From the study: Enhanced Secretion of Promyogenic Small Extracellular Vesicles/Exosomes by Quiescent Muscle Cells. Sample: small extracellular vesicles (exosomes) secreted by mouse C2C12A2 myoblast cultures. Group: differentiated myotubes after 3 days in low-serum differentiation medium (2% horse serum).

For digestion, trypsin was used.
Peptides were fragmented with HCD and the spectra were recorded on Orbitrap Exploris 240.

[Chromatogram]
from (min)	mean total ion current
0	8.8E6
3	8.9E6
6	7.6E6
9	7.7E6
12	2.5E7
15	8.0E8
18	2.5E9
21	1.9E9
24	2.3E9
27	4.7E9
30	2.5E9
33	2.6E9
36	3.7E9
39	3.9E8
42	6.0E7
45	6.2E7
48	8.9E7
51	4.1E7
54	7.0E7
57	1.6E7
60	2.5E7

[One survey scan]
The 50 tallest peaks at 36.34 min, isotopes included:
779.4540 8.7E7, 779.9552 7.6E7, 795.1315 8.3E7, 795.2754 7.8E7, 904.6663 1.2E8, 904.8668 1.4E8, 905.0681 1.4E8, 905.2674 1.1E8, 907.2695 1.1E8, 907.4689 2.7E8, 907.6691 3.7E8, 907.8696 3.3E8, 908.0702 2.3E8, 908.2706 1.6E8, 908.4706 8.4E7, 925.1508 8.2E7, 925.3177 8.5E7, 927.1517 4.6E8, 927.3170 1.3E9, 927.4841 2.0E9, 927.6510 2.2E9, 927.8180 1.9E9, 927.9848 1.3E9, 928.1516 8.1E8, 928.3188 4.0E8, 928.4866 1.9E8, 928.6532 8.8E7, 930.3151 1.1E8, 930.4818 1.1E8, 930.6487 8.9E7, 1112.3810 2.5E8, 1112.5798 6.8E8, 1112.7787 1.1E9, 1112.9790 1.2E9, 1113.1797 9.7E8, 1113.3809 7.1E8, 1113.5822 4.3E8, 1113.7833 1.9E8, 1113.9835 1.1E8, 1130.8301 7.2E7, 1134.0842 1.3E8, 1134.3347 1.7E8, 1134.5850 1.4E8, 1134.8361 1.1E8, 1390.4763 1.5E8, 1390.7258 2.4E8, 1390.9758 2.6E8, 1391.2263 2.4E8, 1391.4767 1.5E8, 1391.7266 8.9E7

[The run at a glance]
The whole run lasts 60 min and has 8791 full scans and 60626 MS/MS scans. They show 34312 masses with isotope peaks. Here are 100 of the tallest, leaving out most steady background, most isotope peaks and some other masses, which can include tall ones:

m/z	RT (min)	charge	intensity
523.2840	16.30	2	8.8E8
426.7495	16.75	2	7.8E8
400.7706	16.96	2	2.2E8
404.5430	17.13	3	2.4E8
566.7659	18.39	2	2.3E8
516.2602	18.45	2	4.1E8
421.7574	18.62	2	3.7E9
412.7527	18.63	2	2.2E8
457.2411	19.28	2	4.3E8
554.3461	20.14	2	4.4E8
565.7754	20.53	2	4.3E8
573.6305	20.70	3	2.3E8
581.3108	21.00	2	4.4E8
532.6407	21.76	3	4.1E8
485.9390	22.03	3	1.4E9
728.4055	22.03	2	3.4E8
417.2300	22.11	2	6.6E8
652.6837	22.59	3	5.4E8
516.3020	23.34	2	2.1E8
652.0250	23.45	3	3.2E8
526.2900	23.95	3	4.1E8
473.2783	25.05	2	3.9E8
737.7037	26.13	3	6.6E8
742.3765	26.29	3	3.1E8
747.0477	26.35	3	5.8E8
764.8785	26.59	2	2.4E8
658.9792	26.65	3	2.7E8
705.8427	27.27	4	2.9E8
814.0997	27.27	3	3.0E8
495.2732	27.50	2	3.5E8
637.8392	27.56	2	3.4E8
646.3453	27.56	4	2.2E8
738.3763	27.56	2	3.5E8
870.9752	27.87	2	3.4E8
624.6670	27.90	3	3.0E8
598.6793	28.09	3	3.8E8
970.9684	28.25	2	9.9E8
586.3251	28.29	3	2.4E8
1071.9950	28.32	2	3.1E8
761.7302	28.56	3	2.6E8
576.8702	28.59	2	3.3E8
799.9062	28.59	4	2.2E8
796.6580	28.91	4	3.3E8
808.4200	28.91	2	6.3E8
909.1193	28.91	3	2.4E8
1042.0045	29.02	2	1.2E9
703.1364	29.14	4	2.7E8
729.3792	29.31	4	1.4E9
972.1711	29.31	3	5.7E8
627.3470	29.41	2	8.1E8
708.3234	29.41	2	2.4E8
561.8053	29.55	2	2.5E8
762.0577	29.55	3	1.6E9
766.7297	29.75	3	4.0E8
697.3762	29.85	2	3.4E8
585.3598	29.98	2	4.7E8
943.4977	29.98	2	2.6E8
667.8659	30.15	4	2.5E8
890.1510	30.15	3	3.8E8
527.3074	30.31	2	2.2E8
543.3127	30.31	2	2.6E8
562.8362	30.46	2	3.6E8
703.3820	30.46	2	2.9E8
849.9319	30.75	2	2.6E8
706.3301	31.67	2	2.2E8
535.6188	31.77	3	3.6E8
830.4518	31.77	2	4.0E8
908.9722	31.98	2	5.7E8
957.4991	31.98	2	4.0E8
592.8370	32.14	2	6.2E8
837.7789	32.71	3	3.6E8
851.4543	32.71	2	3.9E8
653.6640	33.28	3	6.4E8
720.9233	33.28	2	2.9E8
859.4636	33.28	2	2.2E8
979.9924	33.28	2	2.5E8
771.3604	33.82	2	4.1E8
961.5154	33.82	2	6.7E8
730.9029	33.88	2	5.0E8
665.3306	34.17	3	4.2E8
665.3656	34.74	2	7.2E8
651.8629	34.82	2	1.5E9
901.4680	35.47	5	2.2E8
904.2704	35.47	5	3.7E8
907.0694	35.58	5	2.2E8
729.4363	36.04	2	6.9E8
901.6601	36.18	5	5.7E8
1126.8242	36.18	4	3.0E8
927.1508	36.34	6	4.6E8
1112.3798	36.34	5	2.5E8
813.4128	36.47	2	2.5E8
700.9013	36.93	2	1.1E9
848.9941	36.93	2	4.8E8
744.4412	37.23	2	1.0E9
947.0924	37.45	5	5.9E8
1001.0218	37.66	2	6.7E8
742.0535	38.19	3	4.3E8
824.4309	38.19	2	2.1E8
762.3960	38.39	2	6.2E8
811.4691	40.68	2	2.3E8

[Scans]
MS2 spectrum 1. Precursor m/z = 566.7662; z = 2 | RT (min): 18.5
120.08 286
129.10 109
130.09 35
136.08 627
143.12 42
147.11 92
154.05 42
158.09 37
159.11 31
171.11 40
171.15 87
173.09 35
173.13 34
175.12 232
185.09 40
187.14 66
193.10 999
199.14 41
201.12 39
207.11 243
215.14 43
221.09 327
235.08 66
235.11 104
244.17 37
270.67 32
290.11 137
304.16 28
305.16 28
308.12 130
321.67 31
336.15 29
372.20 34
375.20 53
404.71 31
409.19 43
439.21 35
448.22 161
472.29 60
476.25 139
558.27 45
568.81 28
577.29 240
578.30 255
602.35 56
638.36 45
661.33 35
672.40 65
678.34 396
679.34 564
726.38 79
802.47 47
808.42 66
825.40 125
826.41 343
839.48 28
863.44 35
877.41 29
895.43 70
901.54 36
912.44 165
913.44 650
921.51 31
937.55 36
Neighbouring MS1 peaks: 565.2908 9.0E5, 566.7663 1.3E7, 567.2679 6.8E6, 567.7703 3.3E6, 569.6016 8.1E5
Assigned peaks: 175.12: y1, 304.16: y2, 375.20: y3, 476.25: y4, 577.29: y5, 678.34: y6, 825.40: y7, 912.44: y8, 221.09: b2, 308.12: b3, 158.09: y1-NH3, 290.11: b3-H2O, 193.10: a2, 173.09: internal TA, 207.11: internal SF-CO, 235.11: internal SF, 336.15: internal SFT, 120.08: F immonium, 136.08: Y immonium
Matches:
- GYSFTTTAER, very strong, 99%
From: Actin, cytoplasmic 2 (Actg1, P63260) (or a close relative)

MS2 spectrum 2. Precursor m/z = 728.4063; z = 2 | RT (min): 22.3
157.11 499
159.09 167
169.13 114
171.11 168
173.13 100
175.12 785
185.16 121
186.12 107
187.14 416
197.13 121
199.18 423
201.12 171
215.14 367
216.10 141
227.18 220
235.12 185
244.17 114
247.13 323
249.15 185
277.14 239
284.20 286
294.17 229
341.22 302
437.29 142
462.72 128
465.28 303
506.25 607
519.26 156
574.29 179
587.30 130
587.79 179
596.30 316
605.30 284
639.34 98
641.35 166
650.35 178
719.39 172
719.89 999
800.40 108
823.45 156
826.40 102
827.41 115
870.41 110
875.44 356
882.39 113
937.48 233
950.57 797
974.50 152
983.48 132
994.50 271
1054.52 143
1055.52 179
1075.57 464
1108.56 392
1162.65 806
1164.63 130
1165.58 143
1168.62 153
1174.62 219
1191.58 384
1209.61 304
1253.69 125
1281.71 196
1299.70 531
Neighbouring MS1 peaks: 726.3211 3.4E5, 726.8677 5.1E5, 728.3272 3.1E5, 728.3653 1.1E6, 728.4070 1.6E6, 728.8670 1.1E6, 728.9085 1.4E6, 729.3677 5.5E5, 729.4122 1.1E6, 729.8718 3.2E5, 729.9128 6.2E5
Assigned peaks: 175.12: y1, 950.57: y8, 1162.65: y10, 1299.70: y11, 650.35: y11++, 294.17: b2, 506.25: b4, 1055.52: b9, 1168.62: b10, 1281.71: b11, 641.35: b11++, 157.11: y1-H2O, 277.14: b2-NH3, 462.72: b8-H2O++, 519.26: b9-H2O++, 1253.69: a11, 719.39: parent-H2O++, 719.89: parent-NH3++
Matches:
- RHPDYSVSLLLR, very strong, 99%

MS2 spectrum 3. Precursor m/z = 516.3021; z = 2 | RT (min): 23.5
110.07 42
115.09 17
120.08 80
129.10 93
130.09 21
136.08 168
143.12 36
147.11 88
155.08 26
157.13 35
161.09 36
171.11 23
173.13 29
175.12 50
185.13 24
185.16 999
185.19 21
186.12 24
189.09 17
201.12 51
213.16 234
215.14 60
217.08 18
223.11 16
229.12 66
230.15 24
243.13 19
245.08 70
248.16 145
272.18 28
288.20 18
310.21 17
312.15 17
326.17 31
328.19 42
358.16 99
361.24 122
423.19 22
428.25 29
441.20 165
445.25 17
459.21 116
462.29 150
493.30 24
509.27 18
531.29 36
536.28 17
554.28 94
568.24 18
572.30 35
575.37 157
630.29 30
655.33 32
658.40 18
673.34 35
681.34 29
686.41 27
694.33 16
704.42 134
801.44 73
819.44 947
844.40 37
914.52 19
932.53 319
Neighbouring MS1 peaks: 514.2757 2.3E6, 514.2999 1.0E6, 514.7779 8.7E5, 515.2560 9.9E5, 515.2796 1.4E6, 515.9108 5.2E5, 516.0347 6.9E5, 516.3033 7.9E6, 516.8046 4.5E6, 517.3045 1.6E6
Assigned peaks: 147.11: y1, 248.16: y2, 361.24: y3, 462.29: y4, 575.37: y5, 704.42: y6, 819.44: y7, 932.53: y8, 213.16: b2, 328.19: b3, 129.10: y1-H2O, 130.09: y1-NH3, 230.15: y2-H2O, 686.41: y6-H2O, 801.44: y7-H2O, 914.52: y8-H2O, 185.16: a2, 201.12: internal LD-CO, 215.14: internal LT, 217.08: internal DE-CO, 229.12: internal LD, 243.13: internal EL, 245.08: internal DE, 358.16: internal LDE, 459.21: internal DELT
Matches:
- VLDELTLTK, very strong, 99%
From: Keratin, type I cytoskeletal 10 (KRT10, P13645, Homo sapiens) (or a close relative), a common contaminant

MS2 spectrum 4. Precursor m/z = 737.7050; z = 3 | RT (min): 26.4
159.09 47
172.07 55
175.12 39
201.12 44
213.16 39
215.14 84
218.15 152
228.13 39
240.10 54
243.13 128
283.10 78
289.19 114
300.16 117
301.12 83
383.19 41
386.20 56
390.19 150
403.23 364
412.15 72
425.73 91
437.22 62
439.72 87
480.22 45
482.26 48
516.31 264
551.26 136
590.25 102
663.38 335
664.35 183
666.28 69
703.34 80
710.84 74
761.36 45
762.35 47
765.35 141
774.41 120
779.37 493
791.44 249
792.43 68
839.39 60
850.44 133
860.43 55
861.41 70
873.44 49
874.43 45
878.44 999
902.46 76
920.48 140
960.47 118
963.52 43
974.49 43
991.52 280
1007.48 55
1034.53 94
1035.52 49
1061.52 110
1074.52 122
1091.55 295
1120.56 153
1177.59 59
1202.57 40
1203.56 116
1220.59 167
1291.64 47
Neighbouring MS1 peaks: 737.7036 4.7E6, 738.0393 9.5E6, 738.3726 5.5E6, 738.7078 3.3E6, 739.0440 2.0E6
Assigned peaks: 218.15: y2, 289.19: y3, 403.23: y4, 516.31: y5, 663.38: y6, 791.44: y7, 920.48: y8, 1034.53: y9, 1091.55: y10, 1220.59: y11, 300.16: b3, 437.22: b4, 551.26: b5, 779.37: b7, 390.19: b7++, 878.44: b8, 439.72: b8++, 991.52: b9, 1120.56: b10, 1177.59: b11, 1291.64: b12, 710.84: b13++, 201.12: y2-NH3, 386.20: y4-NH3, 774.41: y7-NH3, 1074.52: y10-NH3, 1202.57: y11-H2O, 1203.56: y11-NH3, 761.36: b7-H2O, 860.43: b8-H2O, 861.41: b8-NH3, 974.49: b9-NH3, 839.39: b15-H2O++, 850.44: a8, 963.52: a9, 172.07: internal GN, 213.16: internal VL, 215.14: internal LE-CO, 228.13: internal NI, 243.13: internal LE, 283.10: internal EGN-H2O, 301.12: internal EGN, 480.22: internal HNID
Matches:
- LGEHNIDVLEGNEQFINAAK, very strong, 99%
From: Trypsin (P00761, Sus scrofa), a common contaminant

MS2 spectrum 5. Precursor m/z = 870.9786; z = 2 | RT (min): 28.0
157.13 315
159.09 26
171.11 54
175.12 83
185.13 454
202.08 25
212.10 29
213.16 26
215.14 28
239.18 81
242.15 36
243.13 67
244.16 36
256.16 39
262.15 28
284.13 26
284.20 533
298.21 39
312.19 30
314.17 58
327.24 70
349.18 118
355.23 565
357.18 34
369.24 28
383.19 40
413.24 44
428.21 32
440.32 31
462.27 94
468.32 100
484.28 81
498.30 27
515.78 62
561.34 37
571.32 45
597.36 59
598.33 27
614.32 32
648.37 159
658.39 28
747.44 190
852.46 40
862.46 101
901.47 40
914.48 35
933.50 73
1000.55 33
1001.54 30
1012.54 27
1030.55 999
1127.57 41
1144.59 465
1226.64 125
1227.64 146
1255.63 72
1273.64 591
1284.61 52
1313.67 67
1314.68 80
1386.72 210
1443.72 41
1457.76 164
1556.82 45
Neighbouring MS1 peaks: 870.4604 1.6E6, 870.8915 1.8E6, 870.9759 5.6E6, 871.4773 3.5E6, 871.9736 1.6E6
Assigned peaks: 175.12: y1, 262.15: y2, 349.18: y3, 462.27: y4, 561.34: y5, 648.37: y6, 747.44: y7, 862.46: y8, 933.50: y9, 1030.55: y10, 515.78: y10++, 1144.59: y11, 1273.64: y12, 1386.72: y13, 1457.76: y14, 1556.82: y15, 185.13: b2, 284.20: b3, 355.23: b4, 468.32: b5, 597.36: b6, 1012.54: y10-H2O, 1127.57: y11-NH3, 1255.63: y12-H2O, 157.13: a2, 327.24: a4, 440.32: a5, 171.11: internal VA, 212.10: internal NP, 213.16: internal IV, 215.14: internal IE-CO, 243.13: internal IE, 284.13: internal PAD, 314.17: internal AIE, 357.18: internal IEN, 383.19: internal PADV, 413.24: internal VAIE, 428.21: internal AIEN
Matches:
- AIVAIENPADVSVISSR, very strong, 99%
From: Small ribosomal subunit protein uS2 (Rpsa, P14206)

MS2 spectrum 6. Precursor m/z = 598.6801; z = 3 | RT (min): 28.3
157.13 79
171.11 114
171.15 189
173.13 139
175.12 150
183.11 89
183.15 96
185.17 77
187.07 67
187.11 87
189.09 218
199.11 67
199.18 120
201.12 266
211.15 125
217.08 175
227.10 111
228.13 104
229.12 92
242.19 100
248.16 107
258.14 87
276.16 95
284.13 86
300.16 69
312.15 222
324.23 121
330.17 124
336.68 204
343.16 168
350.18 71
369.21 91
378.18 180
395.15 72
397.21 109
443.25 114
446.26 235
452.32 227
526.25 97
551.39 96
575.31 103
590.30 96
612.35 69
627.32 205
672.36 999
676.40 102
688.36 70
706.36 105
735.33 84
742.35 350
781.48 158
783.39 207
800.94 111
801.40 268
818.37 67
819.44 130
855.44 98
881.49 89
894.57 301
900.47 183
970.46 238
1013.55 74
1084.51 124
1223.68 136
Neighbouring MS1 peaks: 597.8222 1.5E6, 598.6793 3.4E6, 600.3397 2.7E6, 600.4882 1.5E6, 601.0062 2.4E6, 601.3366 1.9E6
Assigned peaks: 276.16: y2, 446.26: y4, 575.31: y5, 672.36: y6, 336.68: y6++, 801.40: y7, 900.47: y8, 1013.55: y9, 1223.68: y11, 612.35: y11++, 676.40: y12++, 217.08: b2, 330.17: b3, 443.25: b4, 781.48: b7, 894.57: b8, 258.14: y2-H2O, 783.39: y7-H2O, 312.15: b3-H2O, 189.09: a2, 171.11: internal GL, 183.15: internal PL-CO, 187.07: internal EG, 199.11: internal EP-CO, 201.12: internal VE-CO, 211.15: internal PL, 227.10: internal EP, 229.12: internal VE, 242.19: internal IK, 284.13: internal PEG, 300.16: internal EGL, 324.23: internal PLL, 397.21: internal PEGL, 452.32: internal IIKP, 526.25: internal PEGLE
Matches:
- DTIIKPLLVEPEGLEK, very strong, 99%

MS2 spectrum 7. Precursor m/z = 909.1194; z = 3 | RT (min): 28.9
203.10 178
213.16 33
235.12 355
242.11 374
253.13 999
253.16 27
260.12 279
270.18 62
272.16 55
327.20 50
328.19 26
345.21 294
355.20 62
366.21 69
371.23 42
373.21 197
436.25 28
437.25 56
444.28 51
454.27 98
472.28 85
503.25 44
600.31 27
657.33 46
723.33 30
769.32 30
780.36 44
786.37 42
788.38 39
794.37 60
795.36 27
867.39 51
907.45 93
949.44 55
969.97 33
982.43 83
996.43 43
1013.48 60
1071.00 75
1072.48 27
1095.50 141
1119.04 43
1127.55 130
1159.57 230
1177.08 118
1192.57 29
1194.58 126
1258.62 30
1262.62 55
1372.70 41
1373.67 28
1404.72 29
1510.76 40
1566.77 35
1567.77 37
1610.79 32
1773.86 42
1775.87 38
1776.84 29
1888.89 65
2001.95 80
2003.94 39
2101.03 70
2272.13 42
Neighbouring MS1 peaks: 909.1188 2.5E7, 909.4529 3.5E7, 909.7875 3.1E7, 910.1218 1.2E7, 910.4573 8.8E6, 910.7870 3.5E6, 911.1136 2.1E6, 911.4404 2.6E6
Assigned peaks: 253.13: y2, 366.21: y3, 437.25: y4, 600.31: y5, 657.33: y6, 786.37: y7, 949.44: y8, 1159.57: y10, 1372.70: y12, 1610.79: y14, 969.97: y18++, 1013.48: y19++, 1071.00: y20++, 1127.55: y21++, 1177.08: y22++, 203.10: b2, 260.12: b3, 373.21: b4, 472.28: b5, 1566.77: b16, 235.12: y2-H2O, 1119.04: y21-NH3++, 242.11: b3-H2O, 355.20: b4-H2O, 454.27: b5-H2O, 345.21: a4, 444.28: a5, 213.16: internal IV, 270.18: internal GIV, 272.16: internal TGI, 328.19: internal VLD, 371.23: internal TGIV, 503.25: internal PIYE, 723.33: internal PIYEGY, 1567.77: b16 isotope
Matches:
- TTGIVLDSGDGVTHNVPIYEGYALPH, very strong, 99%
From: Actin, aortic smooth muscle (Acta2, P62737) (or a close relative)

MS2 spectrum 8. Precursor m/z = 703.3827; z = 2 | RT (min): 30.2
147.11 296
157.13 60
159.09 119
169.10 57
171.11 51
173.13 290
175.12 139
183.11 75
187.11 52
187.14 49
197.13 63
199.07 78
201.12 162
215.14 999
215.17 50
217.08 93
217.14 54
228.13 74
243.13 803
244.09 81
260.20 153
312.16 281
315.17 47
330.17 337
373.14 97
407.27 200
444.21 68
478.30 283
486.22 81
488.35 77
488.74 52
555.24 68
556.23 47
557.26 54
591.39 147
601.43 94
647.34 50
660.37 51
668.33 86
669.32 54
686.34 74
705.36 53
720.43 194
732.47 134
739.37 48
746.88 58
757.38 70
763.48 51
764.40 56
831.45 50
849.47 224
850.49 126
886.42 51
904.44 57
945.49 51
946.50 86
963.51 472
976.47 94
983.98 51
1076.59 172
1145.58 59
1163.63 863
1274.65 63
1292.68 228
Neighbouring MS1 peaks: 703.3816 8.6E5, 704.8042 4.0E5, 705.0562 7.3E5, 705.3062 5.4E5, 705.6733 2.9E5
Assigned peaks: 147.11: y1, 260.20: y2, 407.27: y3, 478.30: y4, 591.39: y5, 720.43: y6, 849.47: y7, 963.51: y8, 1076.59: y9, 1163.63: y10, 1292.68: y11, 243.13: b2, 330.17: b3, 686.34: b6, 1274.65: y11-H2O, 312.16: b3-H2O, 668.33: b6-H2O, 215.14: a2, 173.13: internal SL-CO, 183.11: internal SL-H2O, 199.07: internal ES-H2O, 201.12: internal SL, 217.08: internal ES, 228.13: internal LN, 244.09: internal NE, 315.17: internal SLN, 373.14: internal NEE, 444.21: internal ESLN, 486.22: internal LNEE
Matches:
- IESLNEEIAFLK, very strong, 99%
From: Desmin (Des, P31001)

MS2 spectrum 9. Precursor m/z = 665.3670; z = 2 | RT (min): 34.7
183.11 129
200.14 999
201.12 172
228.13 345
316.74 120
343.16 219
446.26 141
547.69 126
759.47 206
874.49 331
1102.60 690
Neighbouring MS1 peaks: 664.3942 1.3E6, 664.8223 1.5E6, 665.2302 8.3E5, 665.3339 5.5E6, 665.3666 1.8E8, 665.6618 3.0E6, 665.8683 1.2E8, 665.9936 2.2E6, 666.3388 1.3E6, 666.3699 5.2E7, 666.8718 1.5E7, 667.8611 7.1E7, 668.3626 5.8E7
Assigned peaks: 446.26: y4, 759.47: y7, 874.49: y8, 1102.60: y10, 228.13: b2, 343.16: b3, 200.14: a2, 183.11: internal SI-H2O, 201.12: internal SI
Matches:
- NLDLDSIIAEVK, strong, 90%
From: Keratin, type II cytoskeletal 2 epidermal (KRT2, P35908, Homo sapiens) (or a close relative), a common contaminant

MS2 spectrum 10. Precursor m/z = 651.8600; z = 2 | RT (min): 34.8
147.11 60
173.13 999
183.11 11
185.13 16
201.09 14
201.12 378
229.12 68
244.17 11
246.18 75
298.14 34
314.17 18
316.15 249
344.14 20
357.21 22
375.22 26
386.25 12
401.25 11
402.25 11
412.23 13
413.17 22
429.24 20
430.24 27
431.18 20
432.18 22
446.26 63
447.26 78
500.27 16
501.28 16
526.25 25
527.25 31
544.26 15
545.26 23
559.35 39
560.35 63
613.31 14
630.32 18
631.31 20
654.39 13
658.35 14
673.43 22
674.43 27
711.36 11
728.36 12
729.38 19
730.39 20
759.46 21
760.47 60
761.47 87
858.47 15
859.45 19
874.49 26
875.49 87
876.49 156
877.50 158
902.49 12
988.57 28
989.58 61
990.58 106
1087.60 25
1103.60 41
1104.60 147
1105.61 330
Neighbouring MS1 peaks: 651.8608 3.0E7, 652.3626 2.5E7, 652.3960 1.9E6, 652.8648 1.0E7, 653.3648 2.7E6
Assigned peaks: 147.11: y1, 246.18: y2, 375.22: y3, 446.26: y4, 559.35: y5, 759.46: y7, 874.49: y8, 201.12: b2, 316.15: b3, 429.24: b4, 544.26: b5, 357.21: y3-H2O, 183.11: b2-H2O, 298.14: b3-H2O, 526.25: b5-H2O, 173.13: a2, 185.13: internal IA, 229.12: internal LD, 314.17: internal IAE, 344.14: internal DLD, 431.18: internal DLDS
Matches:
- SLDLDSIIAEVK, very strong, 99%
From: Keratin, type II cytoskeletal 1 (KRT1, P04264, Homo sapiens) (or a close relative), a common contaminant

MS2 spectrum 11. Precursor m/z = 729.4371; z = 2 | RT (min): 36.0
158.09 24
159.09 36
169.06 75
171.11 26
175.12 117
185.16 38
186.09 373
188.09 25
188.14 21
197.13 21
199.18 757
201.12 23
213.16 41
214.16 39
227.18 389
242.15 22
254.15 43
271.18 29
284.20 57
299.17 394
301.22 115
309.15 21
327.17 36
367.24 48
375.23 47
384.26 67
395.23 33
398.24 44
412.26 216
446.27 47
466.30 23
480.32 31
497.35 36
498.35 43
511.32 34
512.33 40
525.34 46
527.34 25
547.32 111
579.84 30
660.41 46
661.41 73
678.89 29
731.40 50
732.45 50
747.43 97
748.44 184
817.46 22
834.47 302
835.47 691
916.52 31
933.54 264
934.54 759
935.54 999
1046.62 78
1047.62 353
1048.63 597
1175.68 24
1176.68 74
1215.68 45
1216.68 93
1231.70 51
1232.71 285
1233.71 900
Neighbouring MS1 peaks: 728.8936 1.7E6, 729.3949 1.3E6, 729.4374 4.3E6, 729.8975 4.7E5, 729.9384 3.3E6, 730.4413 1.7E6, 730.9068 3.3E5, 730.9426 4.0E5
Assigned peaks: 175.12: y1, 375.23: y3, 446.27: y4, 547.32: y5, 660.41: y6, 747.43: y7, 834.47: y8, 933.54: y9, 1046.62: y10, 1231.70: y12, 227.18: b2, 284.20: b3, 412.26: b4, 525.34: b5, 158.09: y1-NH3, 271.18: y2-NH3, 395.23: b4-NH3, 199.18: a2, 384.26: a4, 497.35: a5, 299.17: internal IGQ, 398.24: internal GQIV
Matches:
- LIGQIVSSITASLR, very strong, 99%
From: Tubulin alpha-1A chain (Tuba1a, P68369) (or a close relative)

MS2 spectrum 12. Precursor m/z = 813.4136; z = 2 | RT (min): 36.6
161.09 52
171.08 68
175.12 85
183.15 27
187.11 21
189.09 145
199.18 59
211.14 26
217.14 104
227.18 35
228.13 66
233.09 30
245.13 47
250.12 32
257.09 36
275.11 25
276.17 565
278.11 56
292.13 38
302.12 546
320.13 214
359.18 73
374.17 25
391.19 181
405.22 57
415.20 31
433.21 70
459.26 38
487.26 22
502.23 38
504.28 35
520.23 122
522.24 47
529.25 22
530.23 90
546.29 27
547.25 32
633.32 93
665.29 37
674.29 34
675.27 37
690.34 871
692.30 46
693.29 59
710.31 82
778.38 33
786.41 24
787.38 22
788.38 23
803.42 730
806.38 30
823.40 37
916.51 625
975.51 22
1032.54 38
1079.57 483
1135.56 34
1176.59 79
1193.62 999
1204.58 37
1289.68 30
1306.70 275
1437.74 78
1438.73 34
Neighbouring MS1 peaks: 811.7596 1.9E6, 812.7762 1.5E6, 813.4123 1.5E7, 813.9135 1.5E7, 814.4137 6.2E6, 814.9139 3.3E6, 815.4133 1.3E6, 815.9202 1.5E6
Assigned peaks: 175.12: y1, 276.17: y2, 391.19: y3, 520.23: y4, 633.32: y5, 690.34: y6, 803.42: y7, 916.51: y8, 1079.57: y9, 1193.62: y10, 1306.70: y11, 1437.74: y12, 189.09: b2, 320.13: b3, 433.21: b4, 547.25: b5, 710.31: b6, 823.40: b7, 374.17: y3-NH3, 502.23: y4-H2O, 1176.59: y10-NH3, 1289.68: y11-NH3, 171.08: b2-H2O, 302.12: b3-H2O, 415.20: b4-H2O, 529.25: b5-H2O, 530.23: b5-NH3, 692.30: b6-H2O, 693.29: b6-NH3, 806.38: b7-NH3, 161.09: a2, 292.13: a3, 405.22: a4, 199.18: internal LL-CO, 217.14: internal MI-CO, 227.18: internal LL, 228.13: internal IN, 233.09: internal TM, 245.13: internal MI, 250.12: internal NY-CO, 278.11: internal NY, 359.18: internal MIN, 504.28: internal INYL, 522.24: internal MINY
Matches:
- STMINYLLGLEDTR, very strong, 99%
From: Sarcalumenin (Srl, Q7TQ48)

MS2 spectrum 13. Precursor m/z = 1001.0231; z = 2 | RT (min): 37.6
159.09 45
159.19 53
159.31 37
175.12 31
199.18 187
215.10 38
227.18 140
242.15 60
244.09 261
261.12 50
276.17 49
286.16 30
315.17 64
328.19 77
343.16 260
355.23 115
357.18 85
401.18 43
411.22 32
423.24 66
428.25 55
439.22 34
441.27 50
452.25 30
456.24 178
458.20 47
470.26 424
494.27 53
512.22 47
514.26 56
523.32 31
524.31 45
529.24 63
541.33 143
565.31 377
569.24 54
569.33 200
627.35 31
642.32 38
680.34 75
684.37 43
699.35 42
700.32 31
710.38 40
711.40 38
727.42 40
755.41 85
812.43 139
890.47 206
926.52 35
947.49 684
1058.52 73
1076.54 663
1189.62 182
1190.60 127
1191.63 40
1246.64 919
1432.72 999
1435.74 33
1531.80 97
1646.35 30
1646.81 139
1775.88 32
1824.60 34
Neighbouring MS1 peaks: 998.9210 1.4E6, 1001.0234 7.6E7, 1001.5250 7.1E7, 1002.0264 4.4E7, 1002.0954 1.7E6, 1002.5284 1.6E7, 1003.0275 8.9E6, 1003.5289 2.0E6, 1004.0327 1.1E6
Assigned peaks: 175.12: y1, 276.17: y2, 423.24: y3, 494.27: y4, 565.31: y5, 680.34: y6, 890.47: y8, 947.49: y9, 1076.54: y10, 1189.62: y11, 1246.64: y12, 1432.72: y13, 1531.80: y14, 1646.81: y15, 227.18: b2, 355.23: b3, 470.26: b4, 569.33: b5, 755.41: b6, 812.43: b7, 1058.52: y10-H2O, 452.25: b4-H2O, 1190.60: b11-H2O, 199.18: a2, 541.33: a5, 727.42: a6, 215.10: internal DV, 242.15: internal IQ, 244.09: internal QD, 286.16: internal VW, 343.16: internal QDV, 357.18: internal IQD, 401.18: internal DVW, 456.24: internal IQDV, 458.20: internal DVWG, 529.24: internal QDVW, 159.09: W immonium
Matches:
- LIQDVWGIEGPIDAAFTR, very strong, 99%
From: Vitronectin (Vtn, P29788)

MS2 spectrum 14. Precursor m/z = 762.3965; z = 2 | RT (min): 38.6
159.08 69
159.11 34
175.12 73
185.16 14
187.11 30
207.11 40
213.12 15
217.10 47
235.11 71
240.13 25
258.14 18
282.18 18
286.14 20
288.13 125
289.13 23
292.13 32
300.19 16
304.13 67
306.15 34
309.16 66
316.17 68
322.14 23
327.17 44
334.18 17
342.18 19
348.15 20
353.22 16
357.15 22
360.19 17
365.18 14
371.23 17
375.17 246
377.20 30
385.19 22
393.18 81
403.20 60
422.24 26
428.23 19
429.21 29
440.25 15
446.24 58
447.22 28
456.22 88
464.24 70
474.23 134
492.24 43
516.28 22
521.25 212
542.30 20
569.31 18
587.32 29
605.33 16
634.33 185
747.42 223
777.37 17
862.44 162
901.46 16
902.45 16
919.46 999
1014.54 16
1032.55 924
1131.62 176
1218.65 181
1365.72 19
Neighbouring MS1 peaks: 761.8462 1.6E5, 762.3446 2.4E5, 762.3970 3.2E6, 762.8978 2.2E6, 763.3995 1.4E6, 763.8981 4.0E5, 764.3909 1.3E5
Assigned peaks: 175.12: y1, 377.20: y3, 521.25: y5, 634.33: y6, 747.42: y7, 862.44: y8, 919.46: y9, 1032.55: y10, 1131.62: y11, 1365.72: y13, 159.08: b2, 306.15: b3, 393.18: b4, 492.24: b5, 605.33: b6, 777.37: b8, 289.13: y2-NH3, 901.46: y9-H2O, 902.45: y9-NH3, 1014.54: y10-H2O, 288.13: b3-H2O, 375.17: b4-H2O, 474.23: b5-H2O, 587.32: b6-H2O, 365.18: a4, 159.11: internal SV-CO, 187.11: internal SV, 207.11: internal SF-CO, 217.10: internal SF-H2O, 235.11: internal SF, 240.13: internal LGS-H2O, 258.14: internal LGS, 282.18: internal SVL-H2O, 300.19: internal SVL, 304.13: internal SFS-H2O, 316.17: internal FSV-H2O, 322.14: internal SFS, 334.18: internal FSV, 371.23: internal ILGS
Matches:
- ASFSVLGDILGSAMR, very strong, 99%

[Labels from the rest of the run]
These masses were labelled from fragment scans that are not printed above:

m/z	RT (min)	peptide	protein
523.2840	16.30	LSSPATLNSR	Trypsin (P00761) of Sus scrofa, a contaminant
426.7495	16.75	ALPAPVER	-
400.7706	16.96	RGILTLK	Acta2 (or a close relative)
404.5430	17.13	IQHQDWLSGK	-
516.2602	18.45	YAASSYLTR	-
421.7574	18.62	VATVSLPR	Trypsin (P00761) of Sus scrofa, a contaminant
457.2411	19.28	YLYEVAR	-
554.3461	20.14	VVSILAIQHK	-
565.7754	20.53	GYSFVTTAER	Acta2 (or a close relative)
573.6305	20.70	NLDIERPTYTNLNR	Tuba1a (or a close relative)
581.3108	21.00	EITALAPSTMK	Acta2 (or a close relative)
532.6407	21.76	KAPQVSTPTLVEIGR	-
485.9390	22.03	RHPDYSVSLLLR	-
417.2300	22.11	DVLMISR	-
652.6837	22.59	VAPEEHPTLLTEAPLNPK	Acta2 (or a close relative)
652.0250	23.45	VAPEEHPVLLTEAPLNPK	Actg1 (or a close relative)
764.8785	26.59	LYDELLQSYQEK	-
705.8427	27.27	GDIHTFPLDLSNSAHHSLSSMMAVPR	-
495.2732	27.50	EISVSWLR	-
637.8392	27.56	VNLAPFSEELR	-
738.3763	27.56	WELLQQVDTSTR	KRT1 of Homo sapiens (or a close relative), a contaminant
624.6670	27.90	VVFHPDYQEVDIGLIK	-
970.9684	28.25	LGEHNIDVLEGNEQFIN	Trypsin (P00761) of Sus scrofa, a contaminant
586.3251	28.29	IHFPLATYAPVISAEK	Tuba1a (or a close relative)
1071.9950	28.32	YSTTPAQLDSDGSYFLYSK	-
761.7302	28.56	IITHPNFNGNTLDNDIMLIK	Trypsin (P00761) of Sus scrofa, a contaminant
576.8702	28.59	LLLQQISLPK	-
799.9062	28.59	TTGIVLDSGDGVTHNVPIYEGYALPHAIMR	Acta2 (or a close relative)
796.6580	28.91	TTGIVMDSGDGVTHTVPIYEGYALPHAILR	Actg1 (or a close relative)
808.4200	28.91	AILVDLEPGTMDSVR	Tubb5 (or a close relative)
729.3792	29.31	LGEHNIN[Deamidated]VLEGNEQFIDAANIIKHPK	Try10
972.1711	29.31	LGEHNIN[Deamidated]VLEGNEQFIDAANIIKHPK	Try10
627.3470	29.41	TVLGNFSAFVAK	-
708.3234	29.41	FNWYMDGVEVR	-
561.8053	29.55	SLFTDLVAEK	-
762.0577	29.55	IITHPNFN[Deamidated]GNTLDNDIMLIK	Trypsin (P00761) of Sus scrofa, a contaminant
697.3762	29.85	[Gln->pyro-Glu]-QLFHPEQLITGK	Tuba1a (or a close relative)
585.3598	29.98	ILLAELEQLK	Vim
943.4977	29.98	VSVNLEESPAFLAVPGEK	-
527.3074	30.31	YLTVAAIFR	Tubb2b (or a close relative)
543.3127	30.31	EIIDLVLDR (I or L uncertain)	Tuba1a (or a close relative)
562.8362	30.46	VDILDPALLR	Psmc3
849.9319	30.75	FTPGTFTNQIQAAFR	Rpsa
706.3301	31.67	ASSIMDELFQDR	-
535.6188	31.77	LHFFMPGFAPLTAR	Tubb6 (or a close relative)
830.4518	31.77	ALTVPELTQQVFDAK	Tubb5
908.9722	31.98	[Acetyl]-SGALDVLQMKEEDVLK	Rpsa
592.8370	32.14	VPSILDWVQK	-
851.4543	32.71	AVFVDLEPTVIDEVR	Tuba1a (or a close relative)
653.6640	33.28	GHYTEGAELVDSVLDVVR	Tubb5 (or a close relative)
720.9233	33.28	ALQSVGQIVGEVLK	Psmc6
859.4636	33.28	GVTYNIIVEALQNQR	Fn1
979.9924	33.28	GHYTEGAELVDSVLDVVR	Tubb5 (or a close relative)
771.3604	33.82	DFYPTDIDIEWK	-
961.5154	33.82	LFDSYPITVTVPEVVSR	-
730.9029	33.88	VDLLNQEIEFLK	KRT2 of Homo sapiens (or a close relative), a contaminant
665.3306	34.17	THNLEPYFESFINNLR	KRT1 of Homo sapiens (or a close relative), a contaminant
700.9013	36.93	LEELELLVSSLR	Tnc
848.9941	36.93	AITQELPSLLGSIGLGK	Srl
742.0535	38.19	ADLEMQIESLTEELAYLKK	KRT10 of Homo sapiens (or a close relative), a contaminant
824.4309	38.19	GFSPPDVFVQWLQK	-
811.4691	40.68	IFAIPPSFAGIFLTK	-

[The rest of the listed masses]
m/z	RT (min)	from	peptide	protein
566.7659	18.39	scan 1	GYSFTTTAER	Actg1 (or a close relative)
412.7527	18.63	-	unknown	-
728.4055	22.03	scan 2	RHPDYSVSLLLR	-
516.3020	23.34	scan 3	VLDELTLTK	KRT10 of Homo sapiens (or a close relative), a contaminant
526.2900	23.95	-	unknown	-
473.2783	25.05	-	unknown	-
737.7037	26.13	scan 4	LGEHNIDVLEGNEQFINAAK	Trypsin (P00761) of Sus scrofa, a contaminant
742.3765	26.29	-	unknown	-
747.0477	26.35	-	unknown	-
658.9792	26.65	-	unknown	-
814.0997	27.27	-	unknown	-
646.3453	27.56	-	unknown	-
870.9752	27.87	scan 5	AIVAIENPADVSVISSR	Rpsa
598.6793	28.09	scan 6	DTIIKPLLVEPEGLEK	-
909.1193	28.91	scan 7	TTGIVLDSGDGVTHNVPIYEGYALPH	Acta2 (or a close relative)
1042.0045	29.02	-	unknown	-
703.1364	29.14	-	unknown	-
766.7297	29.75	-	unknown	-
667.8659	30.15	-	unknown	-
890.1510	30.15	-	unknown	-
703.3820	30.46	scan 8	IESLNEEIAFLK	Des
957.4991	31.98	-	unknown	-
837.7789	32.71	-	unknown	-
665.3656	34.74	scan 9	NLDLDSIIAEVK	KRT2 of Homo sapiens (or a close relative), a contaminant
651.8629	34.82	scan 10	SLDLDSIIAEVK	KRT1 of Homo sapiens (or a close relative), a contaminant
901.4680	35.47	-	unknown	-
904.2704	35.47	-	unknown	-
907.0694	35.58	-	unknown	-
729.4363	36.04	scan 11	LIGQIVSSITASLR	Tuba1a (or a close relative)
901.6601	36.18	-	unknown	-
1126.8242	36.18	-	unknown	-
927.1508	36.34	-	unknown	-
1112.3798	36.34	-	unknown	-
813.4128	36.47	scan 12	STMINYLLGLEDTR	Srl
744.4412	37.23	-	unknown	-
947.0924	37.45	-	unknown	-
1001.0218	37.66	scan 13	LIQDVWGIEGPIDAAFTR	Vtn
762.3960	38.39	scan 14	ASFSVLGDILGSAMR	-

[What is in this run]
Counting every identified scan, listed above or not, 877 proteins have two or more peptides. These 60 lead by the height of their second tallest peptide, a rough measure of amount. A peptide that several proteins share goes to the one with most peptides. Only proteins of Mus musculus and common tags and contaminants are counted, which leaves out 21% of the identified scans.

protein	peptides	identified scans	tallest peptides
Trypsin (P00761, Sus scrofa), a common contaminant	34	160	3.7E9 1.6E9 9.9E8
Tubulin beta-5 chain (Tubb5, P99024)	64	251	1.6E9 8.9E8 6.4E8
Actin, aortic smooth muscle (Acta2, P62737) (or a close relative)	64	273	8.3E8 6.6E8 5.5E8
Keratin, type II cytoskeletal 2 epidermal (KRT2, P35908, Homo sapiens), a common contaminant	45	95	7.2E8 5.0E8 1.2E8
Keratin, type II cytoskeletal 1 (KRT1, P04264, Homo sapiens), a common contaminant	53	156	1.5E9 4.2E8 3.5E8
Tubulin alpha-1A chain (Tuba1a, P68369) (or a close relative)	37	158	6.9E8 3.9E8 3.4E8
Small ribosomal subunit protein uS2 (Rpsa, P14206)	26	97	5.7E8 3.4E8 2.6E8
Actin, cytoplasmic 2 (Actg1, P63260)	27	115	3.3E8 3.2E8 2.3E8
Sarcalumenin (Srl, Q7TQ48)	35	133	4.8E8 2.5E8 2.0E8
Keratin, type I cytoskeletal 10 (KRT10, P13645, Homo sapiens), a common contaminant	50	181	4.3E8 2.1E8 1.7E8
26S proteasome regulatory subunit 10B (Psmc6, P62334)	23	73	2.9E8 2.1E8 1.6E8
Transitional endoplasmic reticulum ATPase (Vcp, Q01853)	57	141	2.3E8 1.9E8 1.2E8
26S proteasome non-ATPase regulatory subunit 11 (Psmd11, Q8BG32)	33	65	2.6E8 1.9E8 1.4E8
Tubulin beta-2B chain (Tubb2b, Q9CWF2)	7	42	2.2E8 1.9E8 8.0E7
Tubulin beta-6 chain (Tubb6, Q922F4)	23	76	3.6E8 1.7E8 1.3E8
Phosphoglycerate kinase 1 (Pgk1, P09411)	22	46	1.9E8 1.4E8 8.1E7
Histone H4 (H4c1, P62806)	11	26	1.3E8 1.3E8 6.3E7
Tenascin (Tnc, Q80YX1)	48	90	1.1E9 1.2E8 4.3E7
Keratin, type I cytoskeletal 9 (KRT9, P35527, Homo sapiens), a common contaminant	36	113	1.8E8 1.1E8 1.0E8
26S proteasome non-ATPase regulatory subunit 13 (Psmd13, Q9WVJ2)	33	92	1.4E8 1.1E8 9.1E7
Histone H2A.J (H2aj, Q8R1M2) (or a close relative)	7	18	1.9E8 1.1E8 8.1E7
trypsin (Try10, Q792Z1)	4	16	5.7E8 1.1E8 3.3E6
Desmin (Des, P31001)	37	69	2.9E8 1.0E8 5.2E7
Vimentin (Vim, P20152)	22	48	4.7E8 1.0E8 9.1E7
26S proteasome non-ATPase regulatory subunit 7 (Psmd7, P26516)	18	47	1.1E8 1.0E8 4.6E7
Tumor susceptibility gene 101 protein (Tsg101, Q61187)	16	27	1.7E8 9.2E7 1.2E7
Large ribosomal subunit protein uL4 (Rpl4, Q9D8E6)	28	57	1.7E8 9.1E7 8.6E7
Glypican-1 (Gpc1, Q9QZF2)	14	45	1.2E8 8.8E7 7.7E7
Histone H2B type 1-C/E/G (H2bc4, Q6ZWY9) (or a close relative)	6	24	2.4E8 8.8E7 2.2E7
EH domain-containing protein 4 (Ehd4, Q9EQP2)	30	65	2.0E8 8.7E7 7.2E7
EH domain-containing protein 1 (Ehd1, Q9WVK4)	48	114	1.8E8 8.6E7 5.8E7
Serpin H1 (Serpinh1, P19324)	29	58	1.0E8 8.5E7 3.3E7
Fibronectin (Fn1, P11276)	84	172	2.2E8 8.3E7 6.5E7
Alpha-enolase (Eno1, P17182)	26	75	1.8E8 8.2E7 5.3E7
Nestin (Nes, Q6P5H2)	17	34	1.1E8 7.9E7 2.8E7
Myosin-9 (Myh9, Q8VDD5)	44	72	1.2E8 6.8E7 3.4E7
Eukaryotic translation initiation factor 3 subunit E (Eif3e, P60229)	27	65	1.4E8 6.7E7 3.0E7
Histone H3.3 (H3-3a, P84244) (or a close relative)	5	9	6.5E7 6.5E7 2.6E7
26S proteasome regulatory subunit 8 (Psmc5, P62196)	22	53	1.2E8 6.3E7 6.0E7
Tubulin beta-4B chain (Tubb4b, P68372)	8	28	1.1E8 6.2E7 3.8E7
26S proteasome regulatory subunit 6A (Psmc3, O88685)	31	105	3.6E8 6.1E7 3.5E7
Aspartyl aminopeptidase (Dnpep, Q9Z2W0)	22	52	6.3E7 5.9E7 5.1E7
Prostacyclin synthase (Ptgis, O35074)	34	99	9.0E7 5.8E7 5.6E7
Annexin A6 (Anxa6, P14824)	39	77	2.0E8 5.5E7 2.8E7
Tripartite motif-containing protein 72 (Trim72, Q1XH17)	13	27	5.8E7 5.1E7 2.8E7
Dipeptidase 1 (Dpep1, P31428)	9	14	9.2E7 5.1E7 3.2E7
Basement membrane-specific heparan sulfate proteoglycan core protein (Hspg2, Q05793)	68	147	5.7E7 4.9E7 4.6E7
EH domain-containing protein 2 (Ehd2, Q8BH64)	23	48	5.3E7 4.9E7 3.0E7
Annexin A2 (Anxa2, P07356)	20	37	1.1E8 4.5E7 2.8E7
Protein kinase C and casein kinase II substrate protein 3 (Pacsin3, Q99JB8)	14	33	4.7E7 4.3E7 2.7E7
Integrin beta-1 (Itgb1, P09055)	16	26	6.0E7 4.3E7 2.1E7
26S proteasome regulatory subunit 4 (Psmc1, P62192)	19	44	6.1E7 4.2E7 2.7E7
Annexin A11 (Anxa11, P97384)	11	17	4.4E7 4.2E7 9.4E6
Nidogen-1 (Nid1, P10493)	18	28	6.2E7 4.1E7 2.9E7
Eukaryotic translation initiation factor 3 subunit F (Eif3f, Q9DCH4)	17	35	2.1E8 4.0E7 3.7E7
26S proteasome regulatory subunit 6B (Psmc4, P54775)	22	46	6.3E7 3.9E7 2.1E7
Annexin A7 (Anxa7, Q07076)	16	27	6.6E7 3.6E7 1.8E7
RuvB-like 1 (Ruvbl1, P60122)	17	33	3.4E7 3.3E7 3.0E7
T-complex protein 1 subunit gamma (Cct3, P80318)	22	33	4.6E7 3.2E7 2.5E7
Cytoplasmic dynein 1 light intermediate chain 1 (Dync1li1, Q8R1Q8)	15	23	1.1E8 2.9E7 1.0E7